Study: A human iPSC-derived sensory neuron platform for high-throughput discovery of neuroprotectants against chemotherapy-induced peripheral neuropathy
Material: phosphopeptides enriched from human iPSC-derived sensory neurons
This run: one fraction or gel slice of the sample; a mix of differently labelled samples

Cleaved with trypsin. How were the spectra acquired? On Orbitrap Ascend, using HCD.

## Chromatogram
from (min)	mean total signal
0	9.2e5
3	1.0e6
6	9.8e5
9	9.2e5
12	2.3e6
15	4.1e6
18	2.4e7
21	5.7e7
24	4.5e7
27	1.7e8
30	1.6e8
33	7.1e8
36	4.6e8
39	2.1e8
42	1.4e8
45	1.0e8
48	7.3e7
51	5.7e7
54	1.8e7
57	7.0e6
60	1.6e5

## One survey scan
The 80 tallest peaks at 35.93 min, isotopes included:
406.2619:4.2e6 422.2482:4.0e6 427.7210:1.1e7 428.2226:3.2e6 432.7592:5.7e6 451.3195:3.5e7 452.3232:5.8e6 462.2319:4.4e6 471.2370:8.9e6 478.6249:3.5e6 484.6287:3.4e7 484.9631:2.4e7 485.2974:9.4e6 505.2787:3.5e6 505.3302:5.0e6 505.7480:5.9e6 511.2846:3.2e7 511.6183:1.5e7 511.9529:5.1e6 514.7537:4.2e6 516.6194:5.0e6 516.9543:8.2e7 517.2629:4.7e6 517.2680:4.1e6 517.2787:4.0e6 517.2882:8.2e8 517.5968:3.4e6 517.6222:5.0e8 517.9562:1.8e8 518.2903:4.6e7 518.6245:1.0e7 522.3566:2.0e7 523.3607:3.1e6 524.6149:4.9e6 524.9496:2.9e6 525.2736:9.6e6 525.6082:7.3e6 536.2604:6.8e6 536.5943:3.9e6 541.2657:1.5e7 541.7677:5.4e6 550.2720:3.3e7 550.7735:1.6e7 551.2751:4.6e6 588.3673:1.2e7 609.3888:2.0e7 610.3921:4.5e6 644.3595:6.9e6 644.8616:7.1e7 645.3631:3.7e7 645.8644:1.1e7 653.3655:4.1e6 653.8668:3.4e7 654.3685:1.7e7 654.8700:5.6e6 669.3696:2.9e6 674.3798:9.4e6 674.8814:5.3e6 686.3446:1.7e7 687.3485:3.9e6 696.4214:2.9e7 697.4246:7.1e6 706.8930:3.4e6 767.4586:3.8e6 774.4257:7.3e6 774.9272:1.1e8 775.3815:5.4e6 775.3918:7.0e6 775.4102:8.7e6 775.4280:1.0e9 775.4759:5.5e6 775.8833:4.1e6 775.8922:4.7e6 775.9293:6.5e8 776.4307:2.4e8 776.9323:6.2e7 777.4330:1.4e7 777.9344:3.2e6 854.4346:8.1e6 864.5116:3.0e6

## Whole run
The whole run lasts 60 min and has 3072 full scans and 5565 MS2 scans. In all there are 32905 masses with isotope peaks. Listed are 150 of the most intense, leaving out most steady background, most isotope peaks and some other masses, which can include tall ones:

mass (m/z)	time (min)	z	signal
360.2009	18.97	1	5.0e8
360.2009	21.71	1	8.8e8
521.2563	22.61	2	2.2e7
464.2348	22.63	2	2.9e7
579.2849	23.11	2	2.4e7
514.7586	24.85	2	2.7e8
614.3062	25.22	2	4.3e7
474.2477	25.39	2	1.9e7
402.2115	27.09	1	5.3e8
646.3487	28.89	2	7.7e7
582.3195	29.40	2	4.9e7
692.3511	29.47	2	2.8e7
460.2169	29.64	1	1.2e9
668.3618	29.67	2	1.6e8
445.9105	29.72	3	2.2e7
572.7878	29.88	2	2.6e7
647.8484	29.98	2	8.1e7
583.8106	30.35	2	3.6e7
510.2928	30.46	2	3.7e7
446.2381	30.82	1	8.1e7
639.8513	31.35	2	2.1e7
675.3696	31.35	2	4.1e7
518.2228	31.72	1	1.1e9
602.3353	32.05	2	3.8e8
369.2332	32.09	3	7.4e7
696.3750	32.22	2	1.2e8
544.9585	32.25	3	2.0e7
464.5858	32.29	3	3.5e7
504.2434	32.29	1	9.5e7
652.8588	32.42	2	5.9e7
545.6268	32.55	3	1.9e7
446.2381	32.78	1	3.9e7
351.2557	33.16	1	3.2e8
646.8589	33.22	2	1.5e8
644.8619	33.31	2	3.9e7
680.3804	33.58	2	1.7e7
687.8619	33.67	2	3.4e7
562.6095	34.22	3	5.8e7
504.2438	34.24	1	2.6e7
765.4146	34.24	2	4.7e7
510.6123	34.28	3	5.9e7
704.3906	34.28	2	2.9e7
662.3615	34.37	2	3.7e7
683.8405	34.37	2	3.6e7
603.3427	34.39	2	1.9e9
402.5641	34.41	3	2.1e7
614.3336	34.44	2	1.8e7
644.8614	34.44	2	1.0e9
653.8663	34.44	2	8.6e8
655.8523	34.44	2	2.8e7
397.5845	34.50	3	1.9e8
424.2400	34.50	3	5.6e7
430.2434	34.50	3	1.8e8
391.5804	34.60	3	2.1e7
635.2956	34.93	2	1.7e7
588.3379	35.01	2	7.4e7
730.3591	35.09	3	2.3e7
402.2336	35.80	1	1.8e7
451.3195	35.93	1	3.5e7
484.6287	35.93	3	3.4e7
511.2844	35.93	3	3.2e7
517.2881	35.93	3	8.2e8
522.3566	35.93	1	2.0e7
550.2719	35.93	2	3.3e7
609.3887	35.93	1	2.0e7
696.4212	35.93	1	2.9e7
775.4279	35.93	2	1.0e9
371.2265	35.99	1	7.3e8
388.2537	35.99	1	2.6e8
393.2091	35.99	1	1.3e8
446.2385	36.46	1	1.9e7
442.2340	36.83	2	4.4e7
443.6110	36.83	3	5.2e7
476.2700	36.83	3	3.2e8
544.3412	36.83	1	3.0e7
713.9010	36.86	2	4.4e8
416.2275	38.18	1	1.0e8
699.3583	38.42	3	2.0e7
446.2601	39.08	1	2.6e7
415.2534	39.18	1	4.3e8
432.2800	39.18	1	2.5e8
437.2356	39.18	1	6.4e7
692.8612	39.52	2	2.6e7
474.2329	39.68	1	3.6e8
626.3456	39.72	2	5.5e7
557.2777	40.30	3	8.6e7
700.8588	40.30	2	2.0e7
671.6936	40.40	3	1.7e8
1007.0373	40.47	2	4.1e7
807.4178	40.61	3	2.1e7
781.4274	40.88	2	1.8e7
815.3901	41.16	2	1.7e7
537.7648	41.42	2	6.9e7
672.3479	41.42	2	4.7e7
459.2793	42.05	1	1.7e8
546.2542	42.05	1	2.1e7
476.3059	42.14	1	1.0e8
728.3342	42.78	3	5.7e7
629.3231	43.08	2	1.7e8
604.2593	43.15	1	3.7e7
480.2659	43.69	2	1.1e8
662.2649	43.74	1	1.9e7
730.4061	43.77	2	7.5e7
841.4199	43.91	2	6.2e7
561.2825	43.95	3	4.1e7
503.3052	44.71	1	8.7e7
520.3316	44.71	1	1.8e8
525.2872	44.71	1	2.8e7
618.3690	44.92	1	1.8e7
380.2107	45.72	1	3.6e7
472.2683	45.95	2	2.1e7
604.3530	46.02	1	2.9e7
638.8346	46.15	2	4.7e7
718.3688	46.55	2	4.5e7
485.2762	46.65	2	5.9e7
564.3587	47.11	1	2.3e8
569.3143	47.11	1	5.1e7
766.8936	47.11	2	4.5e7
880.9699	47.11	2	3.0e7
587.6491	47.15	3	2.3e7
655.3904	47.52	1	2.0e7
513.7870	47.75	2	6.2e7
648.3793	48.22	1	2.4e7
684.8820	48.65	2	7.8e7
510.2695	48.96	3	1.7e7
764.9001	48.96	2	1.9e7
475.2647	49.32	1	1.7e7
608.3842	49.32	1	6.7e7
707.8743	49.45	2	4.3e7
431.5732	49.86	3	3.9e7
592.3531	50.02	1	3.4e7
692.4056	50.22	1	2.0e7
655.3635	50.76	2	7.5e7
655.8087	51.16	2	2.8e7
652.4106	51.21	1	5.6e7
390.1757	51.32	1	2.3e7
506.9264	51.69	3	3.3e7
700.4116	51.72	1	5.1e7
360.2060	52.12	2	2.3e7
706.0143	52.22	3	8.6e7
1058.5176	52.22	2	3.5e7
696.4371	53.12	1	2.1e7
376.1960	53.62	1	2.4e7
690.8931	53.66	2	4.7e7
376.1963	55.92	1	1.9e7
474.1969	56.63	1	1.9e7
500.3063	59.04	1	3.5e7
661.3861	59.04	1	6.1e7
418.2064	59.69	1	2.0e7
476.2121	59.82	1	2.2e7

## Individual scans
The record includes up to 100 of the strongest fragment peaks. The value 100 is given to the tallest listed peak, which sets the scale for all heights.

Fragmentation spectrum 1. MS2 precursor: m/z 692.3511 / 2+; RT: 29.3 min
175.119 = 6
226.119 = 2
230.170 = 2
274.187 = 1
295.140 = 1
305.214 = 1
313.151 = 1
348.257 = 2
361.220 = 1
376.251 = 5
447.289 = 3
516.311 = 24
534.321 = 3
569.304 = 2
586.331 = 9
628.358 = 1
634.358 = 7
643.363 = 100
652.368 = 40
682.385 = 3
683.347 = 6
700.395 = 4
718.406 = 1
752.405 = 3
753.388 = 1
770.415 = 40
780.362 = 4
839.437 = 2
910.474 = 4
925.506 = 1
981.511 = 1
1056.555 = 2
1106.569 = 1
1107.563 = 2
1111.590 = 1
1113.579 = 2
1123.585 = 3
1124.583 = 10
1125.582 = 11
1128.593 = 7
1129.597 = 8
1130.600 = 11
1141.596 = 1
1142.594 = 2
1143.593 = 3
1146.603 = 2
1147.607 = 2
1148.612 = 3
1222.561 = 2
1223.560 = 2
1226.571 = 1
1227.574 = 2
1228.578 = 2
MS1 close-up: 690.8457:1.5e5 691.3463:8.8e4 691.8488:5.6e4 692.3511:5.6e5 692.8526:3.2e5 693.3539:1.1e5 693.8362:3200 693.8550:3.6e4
Labelled peaks: 175.119: y(1)+ +R, 274.187: y(2)+ +V, 361.220: y(3)+ +S, 586.331: y(5)+ +PQ, 770.415: y(7)+ +PS, 376.251: b(1)+ +(tmtpro)-A, 447.289: b(2)+ +A, 569.304: y(5)-NH3+, 752.405: y(7)-H2O+, 753.388: y(7)-NH3+, 839.437: y(8)-H3PO4+, 910.474: y(9)-H3PO4+, 516.311: b(3)-H3PO4+, 700.395: b(5)-H3PO4+, 780.362: b(5)-H2O+, 925.506: b(7)-H3PO4+, 348.257: a(1)+, 643.363: parent-H3PO4++, 683.347: parent-H2O++, 226.119: internal-PQ, 295.140: internal-SPQ-H2O, 313.151: internal-SPQ, 305.214: intact tag
Suggested sequence: (tmtpro)-AAS(ph)PSPQSVR
Confidence: 99%
Could also be: n/a
From: Serine/arginine repetitive matrix protein 1 (SRRM1, Q8IYB3)

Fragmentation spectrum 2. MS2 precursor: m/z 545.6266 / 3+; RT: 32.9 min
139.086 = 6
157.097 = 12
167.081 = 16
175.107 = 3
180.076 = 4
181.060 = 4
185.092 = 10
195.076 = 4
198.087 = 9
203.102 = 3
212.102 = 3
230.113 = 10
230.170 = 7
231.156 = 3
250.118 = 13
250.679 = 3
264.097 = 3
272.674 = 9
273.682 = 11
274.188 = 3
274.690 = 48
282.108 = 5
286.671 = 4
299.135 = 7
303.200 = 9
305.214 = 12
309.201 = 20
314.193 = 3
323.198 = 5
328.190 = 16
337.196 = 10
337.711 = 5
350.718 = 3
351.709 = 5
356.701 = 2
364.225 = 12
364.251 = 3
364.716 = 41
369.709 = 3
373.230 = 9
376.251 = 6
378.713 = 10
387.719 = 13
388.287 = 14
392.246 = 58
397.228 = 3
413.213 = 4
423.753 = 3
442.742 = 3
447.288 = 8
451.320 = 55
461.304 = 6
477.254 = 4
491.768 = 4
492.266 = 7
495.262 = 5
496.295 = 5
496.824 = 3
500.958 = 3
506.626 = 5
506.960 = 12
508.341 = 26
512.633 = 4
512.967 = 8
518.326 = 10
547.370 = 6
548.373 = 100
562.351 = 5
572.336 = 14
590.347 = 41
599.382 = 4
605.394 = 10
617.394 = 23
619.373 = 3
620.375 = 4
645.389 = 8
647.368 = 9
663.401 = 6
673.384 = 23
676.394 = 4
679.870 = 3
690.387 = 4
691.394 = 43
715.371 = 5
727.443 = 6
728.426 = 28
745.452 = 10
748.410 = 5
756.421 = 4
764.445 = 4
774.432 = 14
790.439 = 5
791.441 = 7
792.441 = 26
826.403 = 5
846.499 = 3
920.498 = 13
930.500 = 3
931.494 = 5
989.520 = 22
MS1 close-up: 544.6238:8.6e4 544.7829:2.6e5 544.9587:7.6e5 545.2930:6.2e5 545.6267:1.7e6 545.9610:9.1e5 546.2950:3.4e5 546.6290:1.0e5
Labelled peaks: 451.320: y(1)+ +K(tmtpro), 548.373: y(2)+ +P, 274.690: y(2)++, 715.371: y(3)+ +S(ph), 392.246: b(1)+ +(tmtpro)-S, 590.347: b(3)+ +PT, 691.394: b(4)+ +T, 792.441: b(5)+ +T, 920.498: b(6)+ +Q, 617.394: y(3)-H3PO4+, 309.201: y(3)-H3PO4++, 745.452: y(4)-H3PO4+, 826.403: y(4)-NH3+, 373.230: y(4)-H3PO4++, 413.213: y(4)-H2O++, 846.499: y(5)-H3PO4+, 423.753: y(5)-H3PO4++, 572.336: b(3)-H2O+, 673.384: b(4)-H2O+, 774.432: b(5)-H2O+, 989.520: b(7)-H3PO4+, 364.251: a(1)+, 461.304: a(2)+, 562.351: a(3)+, 663.401: a(4)+, 764.445: a(5)+, 512.967: parent-H3PO4+++, 175.107: internal-TT-CO, 185.092: internal-TT-H2O, 203.102: internal-TT, 212.102: internal-TQ-H2O, 230.113: internal-TQ, 305.214: intact tag
Suggested sequence: (tmtpro)-SPTTTQS(ph)PK(tmtpro)
Confidence: 99%
Could also be: n/a
From: E3 ubiquitin-protein ligase TRIP12 (TRIP12, Q14669)

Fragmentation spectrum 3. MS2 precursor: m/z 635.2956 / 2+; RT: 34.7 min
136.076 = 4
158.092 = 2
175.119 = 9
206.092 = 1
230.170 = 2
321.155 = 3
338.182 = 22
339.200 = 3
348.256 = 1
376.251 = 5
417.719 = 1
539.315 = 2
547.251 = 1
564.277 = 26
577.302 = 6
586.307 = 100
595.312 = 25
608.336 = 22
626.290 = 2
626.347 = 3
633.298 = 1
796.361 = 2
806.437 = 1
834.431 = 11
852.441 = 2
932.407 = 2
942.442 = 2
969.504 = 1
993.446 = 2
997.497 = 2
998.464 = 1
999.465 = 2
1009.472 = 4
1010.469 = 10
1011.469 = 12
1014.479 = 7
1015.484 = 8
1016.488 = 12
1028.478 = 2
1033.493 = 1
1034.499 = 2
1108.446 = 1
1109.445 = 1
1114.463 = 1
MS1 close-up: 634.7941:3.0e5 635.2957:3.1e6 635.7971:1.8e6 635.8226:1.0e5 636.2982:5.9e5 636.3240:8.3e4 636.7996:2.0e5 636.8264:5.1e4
Labelled peaks: 175.119: y(1)+ +R, 338.182: y(2)+ +Y, 564.277: y(4)+ +PE, 376.251: b(1)+ +(tmtpro)-A, 539.315: b(2)+ +Y, 932.407: b(5)+ +S(ph)PE, 158.092: y(1)-NH3+, 321.155: y(2)-NH3+, 547.251: y(4)-NH3+, 633.298: y(5)-H3PO4+, 796.361: y(6)-H3PO4+, 608.336: b(3)-H3PO4+, 834.431: b(5)-H3PO4+, 997.497: b(6)-H3PO4+, 348.256: a(1)+, 586.307: parent-H3PO4++, 626.290: parent-H2O++, 136.076: imm. Y
Suggested sequence: (tmtpro)-AYS(ph)PEYR
Confidence: 99%
Could also be: n/a
From: Tight junction protein 2 (TJP2, Q9UDY2)

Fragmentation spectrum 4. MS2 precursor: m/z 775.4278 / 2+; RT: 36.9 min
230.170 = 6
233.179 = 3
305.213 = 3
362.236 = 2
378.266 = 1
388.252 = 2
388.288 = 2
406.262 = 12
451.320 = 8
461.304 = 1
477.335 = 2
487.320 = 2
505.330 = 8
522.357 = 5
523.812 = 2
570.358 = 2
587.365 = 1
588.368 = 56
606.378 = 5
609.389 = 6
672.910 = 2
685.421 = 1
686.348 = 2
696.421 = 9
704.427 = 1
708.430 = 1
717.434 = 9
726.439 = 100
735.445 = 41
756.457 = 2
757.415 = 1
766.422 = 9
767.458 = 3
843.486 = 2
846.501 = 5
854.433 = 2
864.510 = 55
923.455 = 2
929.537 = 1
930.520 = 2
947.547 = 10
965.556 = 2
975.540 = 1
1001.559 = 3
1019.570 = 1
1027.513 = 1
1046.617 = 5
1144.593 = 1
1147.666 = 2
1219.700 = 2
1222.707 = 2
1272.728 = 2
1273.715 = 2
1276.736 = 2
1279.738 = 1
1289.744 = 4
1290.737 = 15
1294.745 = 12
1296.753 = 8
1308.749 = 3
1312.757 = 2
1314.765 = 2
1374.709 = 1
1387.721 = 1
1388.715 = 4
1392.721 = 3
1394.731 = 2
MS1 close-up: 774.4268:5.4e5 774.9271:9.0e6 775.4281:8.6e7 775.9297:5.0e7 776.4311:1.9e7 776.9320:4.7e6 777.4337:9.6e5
Labelled peaks: 451.320: y(1)+ +K(tmtpro), 522.357: y(2)+ +A, 609.389: y(3)+ +S, 696.421: y(4)+ +S, 767.458: y(5)+ +A, 864.510: y(6)+ +P, 1144.593: y(8)+ +VT(ph), 406.262: b(1)+ +(tmtpro)-T, 505.330: b(2)+ +V, 686.348: b(3)+ +T(ph), 854.433: b(5)+ +PA, 846.501: y(6)-H2O+, 947.547: y(7)-H3PO4+, 1027.513: y(7)-H2O+, 1046.617: y(8)-H3PO4+, 523.812: y(8)-H3PO4++, 487.320: b(2)-H2O+, 588.368: b(3)-H3PO4+, 685.421: b(4)-H3PO4+, 756.457: b(5)-H3PO4+, 843.486: b(6)-H3PO4+, 923.455: b(6)-H2O+, 930.520: b(7)-H3PO4+, 1001.559: b(8)-H3PO4+, 378.266: a(1)+, 477.335: a(2)+, 726.439: parent-H3PO4++, 766.422: parent-H2O++, 305.213: intact tag
Suggested sequence: (tmtpro)-TVT(ph)PASSAK(tmtpro)
Confidence: 99%
Could also be: n/a
From: Dihydropyrimidinase-related protein 2 (DPYSL2, Q16555)

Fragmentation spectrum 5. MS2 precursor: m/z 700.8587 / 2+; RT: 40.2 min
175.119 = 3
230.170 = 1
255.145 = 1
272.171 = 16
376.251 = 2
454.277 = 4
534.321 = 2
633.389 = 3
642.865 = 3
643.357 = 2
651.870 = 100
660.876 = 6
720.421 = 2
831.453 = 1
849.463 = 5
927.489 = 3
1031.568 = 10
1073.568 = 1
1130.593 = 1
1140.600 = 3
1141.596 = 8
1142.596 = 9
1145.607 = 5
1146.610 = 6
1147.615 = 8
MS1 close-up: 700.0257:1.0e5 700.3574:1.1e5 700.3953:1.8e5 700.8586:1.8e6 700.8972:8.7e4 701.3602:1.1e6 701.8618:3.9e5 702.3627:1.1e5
Labelled peaks: 175.119: y(1)+ +R, 272.171: y(2)+ +P, 376.251: b(1)+ +(tmtpro)-A, 534.321: b(3)+ +SA, 633.389: b(4)+ +V, 720.421: b(5)+ +S, 849.463: b(6)+ +E, 255.145: y(2)-NH3+, 454.277: y(4)-H3PO4+, 927.489: y(9)-H3PO4+, 831.453: b(6)-H2O+, 1031.568: b(8)-H3PO4+, 651.870: parent-H3PO4++
Suggested sequence: (tmtpro)-ASAVSELS(ph)PR
Confidence: 99%
Could also be: n/a
From: Thyroid hormone receptor-associated protein 3 (THRAP3, Q9Y2W1)

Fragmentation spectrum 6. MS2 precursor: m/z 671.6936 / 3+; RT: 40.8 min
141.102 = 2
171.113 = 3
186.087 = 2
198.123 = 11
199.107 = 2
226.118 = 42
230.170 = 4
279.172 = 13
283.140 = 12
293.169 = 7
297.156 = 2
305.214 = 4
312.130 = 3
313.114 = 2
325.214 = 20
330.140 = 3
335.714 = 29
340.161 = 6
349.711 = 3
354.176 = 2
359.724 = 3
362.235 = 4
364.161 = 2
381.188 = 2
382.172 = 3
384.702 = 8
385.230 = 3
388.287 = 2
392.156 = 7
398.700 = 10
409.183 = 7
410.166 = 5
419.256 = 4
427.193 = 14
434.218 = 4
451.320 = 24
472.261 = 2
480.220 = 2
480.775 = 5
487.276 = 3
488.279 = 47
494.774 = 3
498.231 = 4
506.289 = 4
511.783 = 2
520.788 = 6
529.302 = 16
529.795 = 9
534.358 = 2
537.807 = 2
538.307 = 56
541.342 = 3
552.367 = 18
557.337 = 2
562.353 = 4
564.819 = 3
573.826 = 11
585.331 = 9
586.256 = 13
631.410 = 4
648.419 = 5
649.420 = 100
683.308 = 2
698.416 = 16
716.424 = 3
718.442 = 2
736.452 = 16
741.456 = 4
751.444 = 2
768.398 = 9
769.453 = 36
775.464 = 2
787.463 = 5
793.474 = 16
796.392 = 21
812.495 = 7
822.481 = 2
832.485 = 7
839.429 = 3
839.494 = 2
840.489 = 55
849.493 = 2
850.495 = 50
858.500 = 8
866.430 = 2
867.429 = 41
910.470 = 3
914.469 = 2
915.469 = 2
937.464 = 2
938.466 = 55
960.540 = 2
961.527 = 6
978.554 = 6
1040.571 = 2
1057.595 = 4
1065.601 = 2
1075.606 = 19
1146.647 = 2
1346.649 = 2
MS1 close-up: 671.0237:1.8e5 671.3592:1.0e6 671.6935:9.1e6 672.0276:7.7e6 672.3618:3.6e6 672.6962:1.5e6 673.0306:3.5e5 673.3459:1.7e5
Labelled peaks: 451.320: y(1)+ +K(tmtpro), 552.367: y(2)+ +T, 649.420: y(3)+ +P, 325.214: y(3)++, 736.452: y(4)+ +S, 793.474: y(5)+ +G, 850.495: y(6)+ +G, 978.554: y(7)+ +Q, 1075.606: y(8)+ +P, 538.307: y(8)++, 1146.647: y(9)+ +A, 573.826: y(9)++, 362.235: b(1)+ +(tmtpro)-G, 419.256: b(2)+ +G, 586.256: b(3)+ +S(ph), 683.308: b(4)+ +P, 796.392: b(5)+ +L, 867.429: b(6)+ +A, 938.466: b(7)+ +A, 534.358: y(2)-H2O+, 631.410: y(3)-H2O+, 718.442: y(4)-H2O+, 359.724: y(4)-H2O++, 775.464: y(5)-H2O+, 832.485: y(6)-H2O+, 960.540: y(7)-H2O+, 961.527: y(7)-NH3+, 480.775: y(7)-H2O++, 1057.595: y(8)-H2O+, 529.302: y(8)-H2O++, 529.795: y(8)-NH3++, 564.819: y(9)-H2O++, 488.279: b(3)-H3PO4+, 585.331: b(4)-H3PO4+, 698.416: b(5)-H3PO4+, 769.453: b(6)-H3PO4+, 840.489: b(7)-H3PO4+, 1065.601: b(9)-H3PO4+, 1346.649: b(12)-H2O+, 768.398: a(5)+, 839.429: a(6)+, 910.470: a(7)+, 171.113: internal-PT-CO, 186.087: internal-QG, 198.123: internal-PQ-CO, 199.107: internal-PT, 226.118: internal-PQ, 283.140: internal-PQG, 297.156: internal-APQ, 330.140: internal-QGGS, 340.161: internal-PQGG, 354.176: internal-APQG, 427.193: internal-PQGGS, 305.214: intact tag
Suggested sequence: (tmtpro)-GGS(ph)PLAAPQGGSPTK(tmtpro)
Confidence: 99%
Could also be: n/a
From: Catenin delta-2 (CTNND2, Q9UQB3)

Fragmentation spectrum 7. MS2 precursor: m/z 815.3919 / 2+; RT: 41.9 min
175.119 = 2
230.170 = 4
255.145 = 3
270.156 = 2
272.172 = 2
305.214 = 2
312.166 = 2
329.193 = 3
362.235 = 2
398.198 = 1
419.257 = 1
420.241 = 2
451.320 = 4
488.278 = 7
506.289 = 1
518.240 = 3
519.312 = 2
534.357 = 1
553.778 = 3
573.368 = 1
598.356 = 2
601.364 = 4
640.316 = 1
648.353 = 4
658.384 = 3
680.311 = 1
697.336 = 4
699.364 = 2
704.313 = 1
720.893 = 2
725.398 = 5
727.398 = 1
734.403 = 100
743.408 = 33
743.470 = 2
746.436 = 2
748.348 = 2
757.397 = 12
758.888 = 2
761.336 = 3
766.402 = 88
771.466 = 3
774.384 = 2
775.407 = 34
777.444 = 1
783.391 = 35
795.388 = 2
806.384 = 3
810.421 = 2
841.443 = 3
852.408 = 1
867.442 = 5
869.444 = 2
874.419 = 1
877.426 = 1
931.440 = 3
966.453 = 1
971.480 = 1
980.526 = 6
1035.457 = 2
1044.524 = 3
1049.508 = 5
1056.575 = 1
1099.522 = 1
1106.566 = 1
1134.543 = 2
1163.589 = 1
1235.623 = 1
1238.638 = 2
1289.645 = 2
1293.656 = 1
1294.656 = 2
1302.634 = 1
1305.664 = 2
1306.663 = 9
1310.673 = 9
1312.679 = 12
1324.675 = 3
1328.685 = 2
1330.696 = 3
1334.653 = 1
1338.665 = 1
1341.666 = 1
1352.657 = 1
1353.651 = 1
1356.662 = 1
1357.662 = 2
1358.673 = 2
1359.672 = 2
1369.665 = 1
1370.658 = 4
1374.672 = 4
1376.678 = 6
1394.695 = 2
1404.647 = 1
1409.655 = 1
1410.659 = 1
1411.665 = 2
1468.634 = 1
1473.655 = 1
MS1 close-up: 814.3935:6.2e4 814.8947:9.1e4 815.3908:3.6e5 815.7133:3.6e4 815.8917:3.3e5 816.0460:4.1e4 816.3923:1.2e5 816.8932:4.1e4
Labelled peaks: 175.119: y(1)+ +R, 272.172: y(2)+ +P, 329.193: y(3)+ +G, 704.313: y(8)+, 761.336: y(9)+ +G, 874.419: y(10)+ +L, 931.440: y(11)+ +G, 1044.524: y(12)+ +L, 362.235: b(1)+ +(tmtpro)-G, 419.257: b(2)+ +G, 869.444: b(6)+, 255.145: y(2)-NH3+, 312.166: y(3)-NH3+, 640.316: y(8)-CH4SO+, 697.336: y(9)-CH4SO+, 810.421: y(10)-CH4SO+, 867.442: y(11)-CH4SO+, 980.526: y(12)-CH4SO+, 488.278: b(3)-H3PO4+, 601.364: b(4)-H3PO4+, 658.384: b(5)-H3PO4+, 771.466: b(6)-H3PO4+, 1056.575: b(11)-H3PO4+, 766.402: parent-H3PO4++, 783.391: parent-CH4SO++, 806.384: parent-H2O++, 305.214: intact tag
Suggested sequence: (tmtpro)-GGS(ph)LGLGGGGGM(ox)GPR
Confidence: 99%
Could also be: n/a
From: Ephrin-B3 (EFNB3, Q15768)

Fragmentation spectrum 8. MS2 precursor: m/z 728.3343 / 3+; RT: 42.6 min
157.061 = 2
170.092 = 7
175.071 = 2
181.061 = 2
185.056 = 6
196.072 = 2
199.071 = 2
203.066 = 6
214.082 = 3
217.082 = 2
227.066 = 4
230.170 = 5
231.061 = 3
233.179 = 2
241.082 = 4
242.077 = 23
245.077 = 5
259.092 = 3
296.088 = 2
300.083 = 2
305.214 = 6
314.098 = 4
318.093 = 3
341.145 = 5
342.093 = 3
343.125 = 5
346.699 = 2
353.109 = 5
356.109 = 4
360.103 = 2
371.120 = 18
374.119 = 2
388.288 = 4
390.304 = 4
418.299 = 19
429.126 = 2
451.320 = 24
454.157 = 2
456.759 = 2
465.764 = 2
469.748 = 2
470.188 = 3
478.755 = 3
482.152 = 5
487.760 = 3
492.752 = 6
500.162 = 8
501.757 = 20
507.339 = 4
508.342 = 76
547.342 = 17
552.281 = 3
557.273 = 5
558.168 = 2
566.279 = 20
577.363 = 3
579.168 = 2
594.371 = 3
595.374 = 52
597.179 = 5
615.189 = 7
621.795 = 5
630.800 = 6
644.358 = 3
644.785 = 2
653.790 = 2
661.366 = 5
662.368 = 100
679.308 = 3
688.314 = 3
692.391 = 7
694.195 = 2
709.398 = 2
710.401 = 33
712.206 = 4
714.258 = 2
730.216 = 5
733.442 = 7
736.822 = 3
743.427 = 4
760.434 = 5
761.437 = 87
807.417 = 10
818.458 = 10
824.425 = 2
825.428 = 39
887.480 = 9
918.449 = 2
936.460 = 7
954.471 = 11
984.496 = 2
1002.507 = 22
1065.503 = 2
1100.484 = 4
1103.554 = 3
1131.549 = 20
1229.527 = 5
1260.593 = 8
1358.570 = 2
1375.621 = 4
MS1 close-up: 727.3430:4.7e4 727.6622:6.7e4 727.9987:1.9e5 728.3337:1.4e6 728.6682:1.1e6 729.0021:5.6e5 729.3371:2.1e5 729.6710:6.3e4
Labelled peaks: 451.320: y(1)+ +K(tmtpro), 508.342: y(2)+ +G, 595.374: y(3)+ +S, 710.401: y(4)+ +D, 825.428: y(5)+ +D, 954.471: y(6)+ +E, 418.299: b(1)+ +(tmtpro)-I, 547.342: b(2)+ +E, 662.368: b(3)+ +D, 761.437: b(4)+ +V, 818.458: b(5)+ +G, 1100.484: b(7)+ +S(ph)D, 1229.527: b(8)+ +E, 1358.570: b(9)+ +E, 577.363: y(3)-H2O+, 692.391: y(4)-H2O+, 346.699: y(4)-H2O++, 807.417: y(5)-H2O+, 936.460: y(6)-H2O+, 1065.503: y(7)-H2O+, 644.358: b(3)-H2O+, 743.427: b(4)-H2O+, 887.480: b(6)-H3PO4+, 1002.507: b(7)-H3PO4+, 1131.549: b(8)-H3PO4+, 1260.593: b(9)-H3PO4+, 1375.621: b(10)-H3PO4+, 390.304: a(1)+, 733.442: a(4)+, 175.071: internal-DS-CO, 185.056: internal-DS-H2O, 203.066: internal-DS, 217.082: internal-ED-CO, 227.066: internal-ED-H2O, 231.061: internal-DD, 241.082: internal-EE-H2O, 245.077: internal-ED, 259.092: internal-EE, 300.083: internal-DDS-H2O, 318.093: internal-DDS, 342.093: internal-EDD-H2O, 356.109: internal-DEE-H2O, 360.103: internal-EDD, 374.119: internal-DEE, 305.214: intact tag
Suggested sequence: (tmtpro)-IEDVGS(ph)DEEDDSGK(tmtpro)
Confidence: 99%
Could also be: n/a
From: Heat shock protein HSP 90-beta (HSP90AB1, P08238) (or a close relative)

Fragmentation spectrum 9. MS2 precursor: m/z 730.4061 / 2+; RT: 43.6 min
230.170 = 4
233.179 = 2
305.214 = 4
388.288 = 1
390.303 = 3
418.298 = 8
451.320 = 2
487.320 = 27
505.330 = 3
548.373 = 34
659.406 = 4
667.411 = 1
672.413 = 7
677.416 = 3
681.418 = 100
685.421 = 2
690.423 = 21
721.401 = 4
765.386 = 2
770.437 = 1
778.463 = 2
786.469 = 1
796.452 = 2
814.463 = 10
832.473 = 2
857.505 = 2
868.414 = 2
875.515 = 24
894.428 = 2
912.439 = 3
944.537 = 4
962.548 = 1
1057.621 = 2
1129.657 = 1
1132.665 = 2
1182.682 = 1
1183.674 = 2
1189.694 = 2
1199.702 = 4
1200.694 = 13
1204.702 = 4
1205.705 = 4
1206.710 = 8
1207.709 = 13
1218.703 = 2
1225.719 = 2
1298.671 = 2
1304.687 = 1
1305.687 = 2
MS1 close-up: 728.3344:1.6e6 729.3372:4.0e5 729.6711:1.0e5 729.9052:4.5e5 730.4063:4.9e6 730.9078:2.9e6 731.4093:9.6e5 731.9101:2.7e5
Labelled peaks: 451.320: y(1)+ +K(tmtpro), 548.373: y(2)+ +P, 677.416: y(3)+ +E, 778.463: y(4)+ +T, 875.515: y(5)+ +P, 418.298: b(1)+ +(tmtpro)-L, 912.439: b(5)+, 659.406: y(3)-H2O+, 857.505: y(5)-H2O+, 944.537: y(6)-H3PO4+, 487.320: b(2)-H3PO4+, 685.421: b(4)-H3PO4+, 765.386: b(4)-H2O+, 814.463: b(5)-H3PO4+, 894.428: b(5)-H2O+, 390.303: a(1)+, 681.418: parent-H3PO4++, 721.401: parent-H2O++, 305.214: intact tag
Suggested sequence: (tmtpro)-LS(ph)PTEPK(tmtpro)
Confidence: 99%
Could also be: n/a
From: Secretory carrier-associated membrane protein 3 (SCAMP3, O14828)

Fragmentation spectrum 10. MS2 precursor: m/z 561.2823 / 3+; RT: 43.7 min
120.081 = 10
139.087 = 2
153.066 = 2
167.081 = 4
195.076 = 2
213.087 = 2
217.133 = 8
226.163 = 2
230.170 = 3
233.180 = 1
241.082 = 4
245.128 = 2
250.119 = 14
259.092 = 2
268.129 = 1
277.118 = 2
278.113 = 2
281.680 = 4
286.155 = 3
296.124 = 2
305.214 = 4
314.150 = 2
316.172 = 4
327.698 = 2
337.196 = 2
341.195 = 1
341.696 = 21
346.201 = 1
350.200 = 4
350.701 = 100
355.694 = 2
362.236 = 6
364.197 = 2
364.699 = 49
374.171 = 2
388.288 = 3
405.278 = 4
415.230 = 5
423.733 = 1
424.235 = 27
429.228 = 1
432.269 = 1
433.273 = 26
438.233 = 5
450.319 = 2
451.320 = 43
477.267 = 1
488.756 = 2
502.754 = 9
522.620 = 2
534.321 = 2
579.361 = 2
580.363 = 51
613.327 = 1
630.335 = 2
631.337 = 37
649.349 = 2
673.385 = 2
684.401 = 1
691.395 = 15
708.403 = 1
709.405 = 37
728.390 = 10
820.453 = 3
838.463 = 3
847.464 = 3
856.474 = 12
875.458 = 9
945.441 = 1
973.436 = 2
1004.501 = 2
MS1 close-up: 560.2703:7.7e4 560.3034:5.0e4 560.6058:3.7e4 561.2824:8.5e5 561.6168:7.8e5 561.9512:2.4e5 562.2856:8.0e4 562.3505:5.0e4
Labelled peaks: 451.320: y(1)+ +K(tmtpro), 226.163: y(1)++, 580.363: y(2)+ +E, 709.405: y(3)+ +E, 856.474: y(4)+ +F, 477.267: y(5)++ +P, 362.236: b(1)+ +(tmtpro)-G, 433.273: b(2)+ +A, 973.436: b(6)+, 281.680: y(2)-H2O++, 691.395: y(3)-H2O+, 346.201: y(3)-H2O++, 838.463: y(4)-H2O+, 631.337: b(4)-H3PO4+, 728.390: b(5)-H3PO4+, 875.458: b(6)-H3PO4+, 1004.501: b(7)-H3PO4+, 405.278: a(2)+, 534.321: a(3)+, 945.441: a(6)+, 217.133: internal-PF-CO, 241.082: internal-EE-H2O, 245.128: internal-PF, 259.092: internal-EE, 277.118: internal-FE, 374.171: internal-PFE, 120.081: imm. F, 305.214: intact tag
Suggested sequence: (tmtpro)-GAES(ph)PFEEK(tmtpro)
Confidence: 99%
Could also be: n/a
From: Microtubule-associated protein 1B (MAP1B, P46821)

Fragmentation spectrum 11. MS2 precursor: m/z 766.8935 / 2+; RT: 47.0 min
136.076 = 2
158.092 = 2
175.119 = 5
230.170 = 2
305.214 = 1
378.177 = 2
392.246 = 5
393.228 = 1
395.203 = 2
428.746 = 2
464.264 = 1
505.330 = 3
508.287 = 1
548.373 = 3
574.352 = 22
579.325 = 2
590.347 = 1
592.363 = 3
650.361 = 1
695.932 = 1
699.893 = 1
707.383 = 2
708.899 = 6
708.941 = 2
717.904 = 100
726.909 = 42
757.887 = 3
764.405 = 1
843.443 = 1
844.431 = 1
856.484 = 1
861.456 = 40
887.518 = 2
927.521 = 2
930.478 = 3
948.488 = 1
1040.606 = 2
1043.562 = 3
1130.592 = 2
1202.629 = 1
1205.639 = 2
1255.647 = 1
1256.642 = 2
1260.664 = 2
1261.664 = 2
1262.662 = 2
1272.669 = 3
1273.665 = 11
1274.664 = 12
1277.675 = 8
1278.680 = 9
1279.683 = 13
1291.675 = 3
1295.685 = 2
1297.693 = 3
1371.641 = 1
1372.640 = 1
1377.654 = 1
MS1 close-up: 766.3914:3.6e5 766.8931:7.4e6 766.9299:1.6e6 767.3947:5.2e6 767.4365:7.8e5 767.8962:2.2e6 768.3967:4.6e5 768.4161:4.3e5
Labelled peaks: 175.119: y(1)+ +R, 395.203: y(3)+ +GY, 508.287: y(4)+ +L, 579.325: y(5)+ +A, 650.361: y(6)+ +A, 707.383: y(7)+ +G, 764.405: y(8)+ +G, 861.456: y(9)+ +P, 392.246: b(1)+ +(tmtpro)-S, 505.330: b(2)+ +L, 158.092: y(1)-NH3+, 378.177: y(3)-NH3+, 844.431: y(9)-NH3+, 930.478: y(10)-H3PO4+, 1043.562: y(11)-H3PO4+, 574.352: b(3)-H3PO4+, 856.484: b(7)-H3PO4+, 927.521: b(8)-H3PO4+, 1040.606: b(9)-H3PO4+, 717.904: parent-H3PO4++, 757.887: parent-H2O++, 136.076: imm. Y, 305.214: intact tag
Suggested sequence: (tmtpro)-SLS(ph)PGGAALGYR
Confidence: 99%
Could also be: n/a
From: RNA-binding protein 15 (RBM15, Q96T37)

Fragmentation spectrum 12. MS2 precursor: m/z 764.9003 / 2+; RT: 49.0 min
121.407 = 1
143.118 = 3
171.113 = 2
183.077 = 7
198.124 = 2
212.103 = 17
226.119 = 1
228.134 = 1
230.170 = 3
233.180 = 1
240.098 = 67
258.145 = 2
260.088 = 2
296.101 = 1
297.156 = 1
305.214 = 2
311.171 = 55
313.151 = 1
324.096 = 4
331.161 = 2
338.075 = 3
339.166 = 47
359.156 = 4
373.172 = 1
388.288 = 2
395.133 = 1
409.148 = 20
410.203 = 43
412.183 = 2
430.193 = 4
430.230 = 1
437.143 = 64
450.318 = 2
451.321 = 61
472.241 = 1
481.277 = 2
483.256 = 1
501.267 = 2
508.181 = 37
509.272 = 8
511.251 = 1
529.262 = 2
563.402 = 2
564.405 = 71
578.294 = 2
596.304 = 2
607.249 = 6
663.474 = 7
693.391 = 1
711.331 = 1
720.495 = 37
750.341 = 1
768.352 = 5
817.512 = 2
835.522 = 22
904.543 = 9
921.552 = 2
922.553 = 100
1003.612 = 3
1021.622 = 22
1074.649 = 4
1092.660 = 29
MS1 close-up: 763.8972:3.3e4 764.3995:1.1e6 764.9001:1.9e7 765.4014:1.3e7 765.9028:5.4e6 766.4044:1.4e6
Labelled peaks: 451.321: y(1)+ +K(tmtpro), 564.405: y(2)+ +I, 663.474: y(3)+ +V, 720.495: y(4)+ +G, 835.522: y(5)+ +D, 922.553: y(6)+ +S, 1021.622: y(7)+ +V, 1092.660: y(8)+ +A, 338.075: b(3)+ +(ac)-AS(ph)G, 437.143: b(4)+ +V, 508.181: b(5)+ +A, 607.249: b(6)+ +V, 817.512: y(5)-H2O+, 904.543: y(6)-H2O+, 1003.612: y(7)-H2O+, 1074.649: y(8)-H2O+, 183.077: b(2)-H3PO4+, 240.098: b(3)-H3PO4+, 339.166: b(4)-H3PO4+, 410.203: b(5)-H3PO4+, 509.272: b(6)-H3PO4+, 596.304: b(7)-H3PO4+, 711.331: b(8)-H3PO4+, 768.352: b(9)-H3PO4+, 409.148: a(4)+, 143.118: internal-VA-CO, 171.113: internal-VA, 228.134: internal-GVA, 258.145: internal-AVS, 260.088: internal-SDG, 324.096: internal-S(ph)GV, 359.156: internal-VSDG, 373.172: internal-AVSD, 395.133: internal-S(ph)GVA, 305.214: intact tag
Suggested sequence: (ac)-AS(ph)GVAVSDGVIK(tmtpro)
Confidence: 99%
Could also be: n/a
From: Cofilin-1 (CFL1, P23528)

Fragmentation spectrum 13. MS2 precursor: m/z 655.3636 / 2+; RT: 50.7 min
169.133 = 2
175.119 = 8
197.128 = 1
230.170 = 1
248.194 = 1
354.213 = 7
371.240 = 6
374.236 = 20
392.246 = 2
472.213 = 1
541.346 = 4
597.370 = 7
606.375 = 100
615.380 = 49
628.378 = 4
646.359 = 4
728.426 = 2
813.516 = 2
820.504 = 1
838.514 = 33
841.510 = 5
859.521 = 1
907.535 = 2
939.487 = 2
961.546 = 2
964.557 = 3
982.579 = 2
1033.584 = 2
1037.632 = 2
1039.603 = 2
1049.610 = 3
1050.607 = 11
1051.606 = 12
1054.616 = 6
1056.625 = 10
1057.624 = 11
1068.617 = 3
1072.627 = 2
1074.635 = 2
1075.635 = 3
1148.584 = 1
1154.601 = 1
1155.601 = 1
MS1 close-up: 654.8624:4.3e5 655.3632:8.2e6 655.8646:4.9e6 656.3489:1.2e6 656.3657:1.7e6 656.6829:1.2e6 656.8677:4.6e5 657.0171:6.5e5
Labelled peaks: 175.119: y(1)+ +R, 371.240: y(3)+ +PV, 541.346: y(5)+ +GI, 628.378: y(6)+ +S, 838.514: y(8)+ +PL, 472.213: b(1)+ +(tmtpro)-S(ph), 939.487: b(6)+, 354.213: y(3)-NH3+, 820.504: y(8)-H2O+, 728.426: b(5)-H3PO4+, 841.510: b(6)-H3PO4+, 1037.632: b(8)-H3PO4+, 606.375: parent-H3PO4++, 646.359: parent-H2O++, 169.133: internal-PV-CO, 197.128: internal-PV
Suggested sequence: (tmtpro)-S(ph)PLSGIPVR
Confidence: 99%
Could also be: n/a
From: Cytospin-B (SPECC1, Q5M775)

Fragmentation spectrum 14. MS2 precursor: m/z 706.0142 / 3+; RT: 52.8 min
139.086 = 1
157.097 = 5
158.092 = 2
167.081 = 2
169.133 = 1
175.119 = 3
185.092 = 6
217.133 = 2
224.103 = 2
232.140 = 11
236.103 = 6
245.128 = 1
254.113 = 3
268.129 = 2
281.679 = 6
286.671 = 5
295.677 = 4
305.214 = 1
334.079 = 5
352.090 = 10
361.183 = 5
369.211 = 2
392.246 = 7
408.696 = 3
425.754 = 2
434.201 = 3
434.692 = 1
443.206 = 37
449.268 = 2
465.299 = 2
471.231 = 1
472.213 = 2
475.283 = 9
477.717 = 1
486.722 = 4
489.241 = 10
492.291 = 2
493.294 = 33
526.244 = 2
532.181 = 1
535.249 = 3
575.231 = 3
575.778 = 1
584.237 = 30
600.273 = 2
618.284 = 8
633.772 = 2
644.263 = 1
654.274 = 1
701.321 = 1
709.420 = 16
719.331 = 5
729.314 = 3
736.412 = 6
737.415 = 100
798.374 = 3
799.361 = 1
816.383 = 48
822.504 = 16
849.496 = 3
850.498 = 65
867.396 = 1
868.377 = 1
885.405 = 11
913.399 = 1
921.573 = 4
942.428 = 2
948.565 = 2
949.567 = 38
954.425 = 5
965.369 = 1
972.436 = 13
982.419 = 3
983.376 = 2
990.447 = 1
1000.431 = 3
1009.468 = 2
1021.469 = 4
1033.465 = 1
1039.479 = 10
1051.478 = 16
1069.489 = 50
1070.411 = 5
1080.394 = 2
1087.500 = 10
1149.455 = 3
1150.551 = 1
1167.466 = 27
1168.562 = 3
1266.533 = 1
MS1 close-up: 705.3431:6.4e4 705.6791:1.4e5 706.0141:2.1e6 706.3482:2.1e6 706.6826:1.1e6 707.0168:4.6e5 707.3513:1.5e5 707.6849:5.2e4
Labelled peaks: 175.119: y(1)+ +R, 232.140: y(2)+ +G, 361.183: y(3)+ +E, 489.241: y(4)+ +Q, 618.284: y(5)+ +E, 719.331: y(6)+ +T, 816.383: y(7)+ +P, 408.696: y(7)++, 983.376: y(8)+ +S(ph), 1070.411: y(9)+ +S, 1167.466: y(10)+ +P, 584.237: y(10)++, 1266.533: y(11)+ +V, 633.772: y(11)++, 392.246: b(1)+ +(tmtpro)-S, 493.294: b(2)+ +T, 737.415: b(4)+ +PF, 850.498: b(5)+ +I, 949.567: b(6)+ +V, 158.092: y(1)-NH3+, 471.231: y(4)-H2O+, 472.213: y(4)-NH3+, 600.273: y(5)-H2O+, 701.321: y(6)-H2O+, 798.374: y(7)-H2O+, 799.361: y(7)-NH3+, 885.405: y(8)-H3PO4+, 965.369: y(8)-H2O+, 443.206: y(8)-H3PO4++, 972.436: y(9)-H3PO4+, 486.722: y(9)-H3PO4++, 1069.489: y(10)-H3PO4+, 1149.455: y(10)-H2O+, 535.249: y(10)-H3PO4++, 575.231: y(10)-H2O++, 1168.562: y(11)-H3PO4+, 475.283: b(2)-H2O+, 465.299: a(2)+, 709.420: a(4)+, 822.504: a(5)+, 921.573: a(6)+, 157.097: internal-PS-CO, 167.081: internal-PS-H2O, 185.092: internal-PS, 217.133: internal-PF-CO, 245.128: internal-PF, 334.079: internal-PSS(ph)-H2O, 352.090: internal-PSS(ph), 305.214: intact tag
Suggested sequence: (tmtpro)-STPFIVPSS(ph)PTEQEGR
Confidence: 99%
Could also be: n/a
From: TP53-binding protein 1 (TP53BP1, Q12888)

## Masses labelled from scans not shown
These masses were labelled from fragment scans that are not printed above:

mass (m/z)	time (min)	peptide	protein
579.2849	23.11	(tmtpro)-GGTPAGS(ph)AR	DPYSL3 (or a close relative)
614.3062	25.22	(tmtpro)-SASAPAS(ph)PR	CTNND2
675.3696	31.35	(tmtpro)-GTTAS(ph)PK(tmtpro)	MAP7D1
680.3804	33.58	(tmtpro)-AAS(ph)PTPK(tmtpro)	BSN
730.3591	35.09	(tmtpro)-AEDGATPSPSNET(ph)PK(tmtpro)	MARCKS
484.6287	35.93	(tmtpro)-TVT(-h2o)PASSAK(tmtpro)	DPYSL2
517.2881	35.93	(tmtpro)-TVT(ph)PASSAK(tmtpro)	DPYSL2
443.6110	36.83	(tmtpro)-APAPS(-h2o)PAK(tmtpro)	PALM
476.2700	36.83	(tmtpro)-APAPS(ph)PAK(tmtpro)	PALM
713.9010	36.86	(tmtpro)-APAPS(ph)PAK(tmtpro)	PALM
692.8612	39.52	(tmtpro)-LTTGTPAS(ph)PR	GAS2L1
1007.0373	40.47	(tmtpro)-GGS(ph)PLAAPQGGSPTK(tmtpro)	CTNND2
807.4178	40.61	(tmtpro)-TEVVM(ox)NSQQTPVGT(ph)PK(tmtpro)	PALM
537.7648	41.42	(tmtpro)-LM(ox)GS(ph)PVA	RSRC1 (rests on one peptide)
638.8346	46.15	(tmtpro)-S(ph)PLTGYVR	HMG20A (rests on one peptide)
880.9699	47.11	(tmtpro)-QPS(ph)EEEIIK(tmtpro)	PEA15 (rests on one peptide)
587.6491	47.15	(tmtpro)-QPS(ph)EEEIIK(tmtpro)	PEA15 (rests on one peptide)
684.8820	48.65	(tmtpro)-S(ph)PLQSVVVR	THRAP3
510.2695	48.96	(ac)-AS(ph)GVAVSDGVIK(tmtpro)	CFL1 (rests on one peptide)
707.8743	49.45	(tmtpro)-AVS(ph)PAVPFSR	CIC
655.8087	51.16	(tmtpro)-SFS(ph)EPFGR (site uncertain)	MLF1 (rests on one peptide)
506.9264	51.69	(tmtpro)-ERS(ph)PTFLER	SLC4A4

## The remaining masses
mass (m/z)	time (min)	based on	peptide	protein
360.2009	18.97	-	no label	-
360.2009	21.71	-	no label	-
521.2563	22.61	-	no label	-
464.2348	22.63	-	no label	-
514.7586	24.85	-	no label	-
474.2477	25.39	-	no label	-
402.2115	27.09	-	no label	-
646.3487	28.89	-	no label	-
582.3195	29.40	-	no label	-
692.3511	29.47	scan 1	(tmtpro)-AAS(ph)PSPQSVR	SRRM1
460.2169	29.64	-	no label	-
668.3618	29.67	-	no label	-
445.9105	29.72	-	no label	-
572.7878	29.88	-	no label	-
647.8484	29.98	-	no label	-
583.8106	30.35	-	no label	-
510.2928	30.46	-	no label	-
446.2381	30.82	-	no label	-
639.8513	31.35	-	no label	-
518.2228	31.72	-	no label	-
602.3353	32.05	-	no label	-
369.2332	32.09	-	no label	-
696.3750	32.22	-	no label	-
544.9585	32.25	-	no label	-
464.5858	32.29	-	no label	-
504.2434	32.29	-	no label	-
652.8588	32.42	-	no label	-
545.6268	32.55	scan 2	(tmtpro)-SPTTTQS(ph)PK(tmtpro)	TRIP12
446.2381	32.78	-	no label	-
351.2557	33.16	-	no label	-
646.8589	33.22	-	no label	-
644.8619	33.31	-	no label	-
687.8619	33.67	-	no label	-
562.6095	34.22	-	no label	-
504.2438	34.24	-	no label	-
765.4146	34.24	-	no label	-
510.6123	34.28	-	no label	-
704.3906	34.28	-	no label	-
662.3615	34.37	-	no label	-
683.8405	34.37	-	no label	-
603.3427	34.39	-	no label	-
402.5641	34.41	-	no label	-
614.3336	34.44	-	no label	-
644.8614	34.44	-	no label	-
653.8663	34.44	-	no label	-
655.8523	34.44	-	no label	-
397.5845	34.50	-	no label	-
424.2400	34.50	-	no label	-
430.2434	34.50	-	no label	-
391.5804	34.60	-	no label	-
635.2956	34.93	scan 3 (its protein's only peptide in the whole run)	(tmtpro)-AYS(ph)PEYR	TJP2 (rests on one peptide)
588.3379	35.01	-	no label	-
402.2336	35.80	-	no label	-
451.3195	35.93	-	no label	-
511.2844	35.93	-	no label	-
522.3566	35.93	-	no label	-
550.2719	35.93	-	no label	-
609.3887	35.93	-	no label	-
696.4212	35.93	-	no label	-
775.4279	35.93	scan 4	(tmtpro)-TVT(ph)PASSAK(tmtpro)	DPYSL2
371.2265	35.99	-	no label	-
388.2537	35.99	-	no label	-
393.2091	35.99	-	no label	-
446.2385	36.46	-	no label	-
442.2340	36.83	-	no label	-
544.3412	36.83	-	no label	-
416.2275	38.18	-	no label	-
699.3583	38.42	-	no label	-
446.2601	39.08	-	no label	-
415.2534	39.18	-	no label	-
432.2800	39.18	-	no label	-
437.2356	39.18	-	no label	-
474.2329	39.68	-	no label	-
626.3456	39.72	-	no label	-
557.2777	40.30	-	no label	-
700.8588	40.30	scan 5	(tmtpro)-ASAVSELS(ph)PR	THRAP3
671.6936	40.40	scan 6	(tmtpro)-GGS(ph)PLAAPQGGSPTK(tmtpro)	CTNND2
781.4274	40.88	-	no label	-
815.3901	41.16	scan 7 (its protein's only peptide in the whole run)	(tmtpro)-GGS(ph)LGLGGGGGM(ox)GPR	EFNB3 (rests on one peptide)
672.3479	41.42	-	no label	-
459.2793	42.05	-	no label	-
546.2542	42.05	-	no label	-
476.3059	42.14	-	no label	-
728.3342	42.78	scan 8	(tmtpro)-IEDVGS(ph)DEEDDSGK(tmtpro)	HSP90AB1 (or a close relative)
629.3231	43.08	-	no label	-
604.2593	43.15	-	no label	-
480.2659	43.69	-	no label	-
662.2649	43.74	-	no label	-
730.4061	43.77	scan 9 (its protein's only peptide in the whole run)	(tmtpro)-LS(ph)PTEPK(tmtpro)	SCAMP3 (rests on one peptide)
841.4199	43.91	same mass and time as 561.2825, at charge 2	(tmtpro)-GAES(ph)PFEEK(tmtpro)	MAP1B
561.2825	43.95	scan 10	(tmtpro)-GAES(ph)PFEEK(tmtpro)	MAP1B
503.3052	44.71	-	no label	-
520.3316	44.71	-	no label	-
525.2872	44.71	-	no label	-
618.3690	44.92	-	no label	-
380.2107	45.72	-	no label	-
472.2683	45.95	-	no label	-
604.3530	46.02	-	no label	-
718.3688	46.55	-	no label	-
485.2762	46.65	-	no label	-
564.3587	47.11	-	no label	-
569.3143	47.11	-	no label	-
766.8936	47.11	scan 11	(tmtpro)-SLS(ph)PGGAALGYR	RBM15
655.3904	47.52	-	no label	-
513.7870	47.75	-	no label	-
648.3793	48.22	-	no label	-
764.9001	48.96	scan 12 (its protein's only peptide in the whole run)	(ac)-AS(ph)GVAVSDGVIK(tmtpro)	CFL1 (rests on one peptide)
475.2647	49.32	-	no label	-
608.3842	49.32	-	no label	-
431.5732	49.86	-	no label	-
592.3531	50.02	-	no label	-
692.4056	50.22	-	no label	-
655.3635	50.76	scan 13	(tmtpro)-S(ph)PLSGIPVR	SPECC1
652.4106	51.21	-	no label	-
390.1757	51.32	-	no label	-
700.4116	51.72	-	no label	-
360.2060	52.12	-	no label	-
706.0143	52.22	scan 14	(tmtpro)-STPFIVPSS(ph)PTEQEGR	TP53BP1
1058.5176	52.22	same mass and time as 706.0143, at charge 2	(tmtpro)-STPFIVPSS(ph)PTEQEGR	TP53BP1
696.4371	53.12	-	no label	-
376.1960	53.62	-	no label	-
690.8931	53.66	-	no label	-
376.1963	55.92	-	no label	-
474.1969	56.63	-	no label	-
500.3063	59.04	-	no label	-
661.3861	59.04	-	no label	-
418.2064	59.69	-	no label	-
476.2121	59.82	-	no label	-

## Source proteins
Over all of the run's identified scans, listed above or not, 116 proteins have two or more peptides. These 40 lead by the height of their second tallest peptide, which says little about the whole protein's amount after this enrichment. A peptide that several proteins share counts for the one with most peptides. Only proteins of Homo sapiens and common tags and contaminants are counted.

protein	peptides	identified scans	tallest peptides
Paralemmin-1 (PALM, O75781)	4	61	4.4e8 1.2e8 2.1e7
Catenin delta-2 (CTNND2, Q9UQB3)	6	33	1.7e8 4.3e7 4.2e6
Thyroid hormone receptor-associated protein 3 (THRAP3, Q9Y2W1)	6	21	7.8e7 2.0e7 1.5e6
Dihydropyrimidinase-related protein 2 (DPYSL2, Q16555)	3	36	1.0e9 1.3e7 2.5e5
Serine/arginine repetitive matrix protein 2 (SRRM2, Q9UQ35)	21	65	1.4e7 9.0e6 6.5e6
Microtubule-associated protein 1B (MAP1B, P46821)	9	20	4.1e7 8.8e6 2.8e6
Serine/arginine-rich splicing factor 2 (SRSF2, Q01130)	3	4	8.0e6 7.1e6 0
Microtubule-associated protein 4 (MAP4, P27816)	4	13	1.4e7 7.0e6 5.4e5
Microtubule-associated protein 2 (MAP2, P11137)	4	9	8.9e6 6.4e6 1.2e6
Cdc42 effector protein 4 (CDC42EP4, Q9H3Q1)	3	5	9.6e6 6.0e6 2.5e6
Bcl-2-associated transcription factor 1 (BCLAF1, Q9NYF8)	6	11	1.3e7 4.2e6 1.7e6
Vimentin (VIM, P08670)	4	8	9.4e6 3.2e6 7.8e5
PC4 and SFRS1-interacting protein (PSIP1, O75475)	3	7	1.3e7 3.1e6 1.3e5
Glial fibrillary acidic protein (GFAP, P14136)	7	21	9.4e6 3.0e6 2.1e6
Mitogen-activated protein kinase kinase kinase kinase 4 (MAP4K4, O95819)	2	3	9.1e6 1.5e6
Splicing regulator ARVCF (ARVCF, O00192)	3	8	4.8e6 1.4e6 0
E3 ubiquitin-protein ligase ZNRF2 (ZNRF2, Q8NHG8)	2	5	3.4e6 1.4e6
Zinc finger CCCH domain-containing protein 18 (ZC3H18, Q86VM9)	3	6	2.5e6 1.3e6 0
Myristoylated alanine-rich C-kinase substrate (MARCKS, P29966)	4	15	2.3e7 1.2e6 8.0e5
MAP7 domain-containing protein 1 (MAP7D1, Q3KQU3)	2	6	4.1e7 1.1e6
Cdc42 effector protein 1 (CDC42EP1, Q00587)	4	8	1.4e6 1.0e6 4.5e5
Protein ITPRID2 (ITPRID2, P28290)	3	6	1.8e6 1.0e6 7.1e5
Spectrin beta chain, non-erythrocytic 1 (SPTBN1, Q01082)	2	2	1.1e6 1.0e6
Heat shock protein HSP 90-beta (HSP90AB1, P08238) (or a close relative)	2	11	5.7e7 9.6e5
Nuclear receptor corepressor 1 (NCOR1, O75376)	4	6	1.0e6 9.6e5 9.4e4
Serine/threonine-protein kinase PRP4 homolog (PRP4K, Q13523)	2	3	1.6e6 8.5e5
Serine/arginine repetitive matrix protein 1 (SRRM1, Q8IYB3)	4	13	2.8e7 8.3e5 3.1e5
Serine/threonine-protein kinase DCLK2 (DCLK2, Q8N568)	2	5	5.1e6 6.9e5
Pericentriolar material 1 protein (PCM1, Q15154)	2	2	7.3e5 6.7e5
Plectin (PLEC, Q15149)	3	6	5.2e6 6.4e5 1.5e5
Transformer-2 protein homolog alpha (TRA2A, Q13595)	2	5	7.6e5 5.8e5
Nestin (NES, P48681)	3	4	7.1e5 5.7e5 3.0e5
Gamma-adducin (ADD3, Q9UEY8)	3	4	5.3e6 5.7e5 0
Heterogeneous nuclear ribonucleoprotein M (HNRNPM, P52272)	4	6	3.1e6 5.4e5 1.4e5
Isoform LCRMP-4 of Dihydropyrimidinase-related protein 3 (DPYSL3, Q14195-2)	2	7	2.4e7 5.3e5
MAP/microtubule affinity-regulating kinase 3 (MARK3, P27448)	3	6	9.1e5 5.3e5 0
Translocation protein SEC62 (SEC62, Q99442)	2	6	2.9e6 5.3e5
RNA polymerase-associated protein LEO1 (LEO1, Q8WVC0)	3	4	1.2e6 5.2e5 2.8e5
182 kDa tankyrase-1-binding protein (TNKS1BP1, Q9C0C2)	2	4	1.5e6 5.2e5
Serine/threonine-protein kinase DCLK1 (DCLK1, O15075)	2	2	1.1e6 4.9e5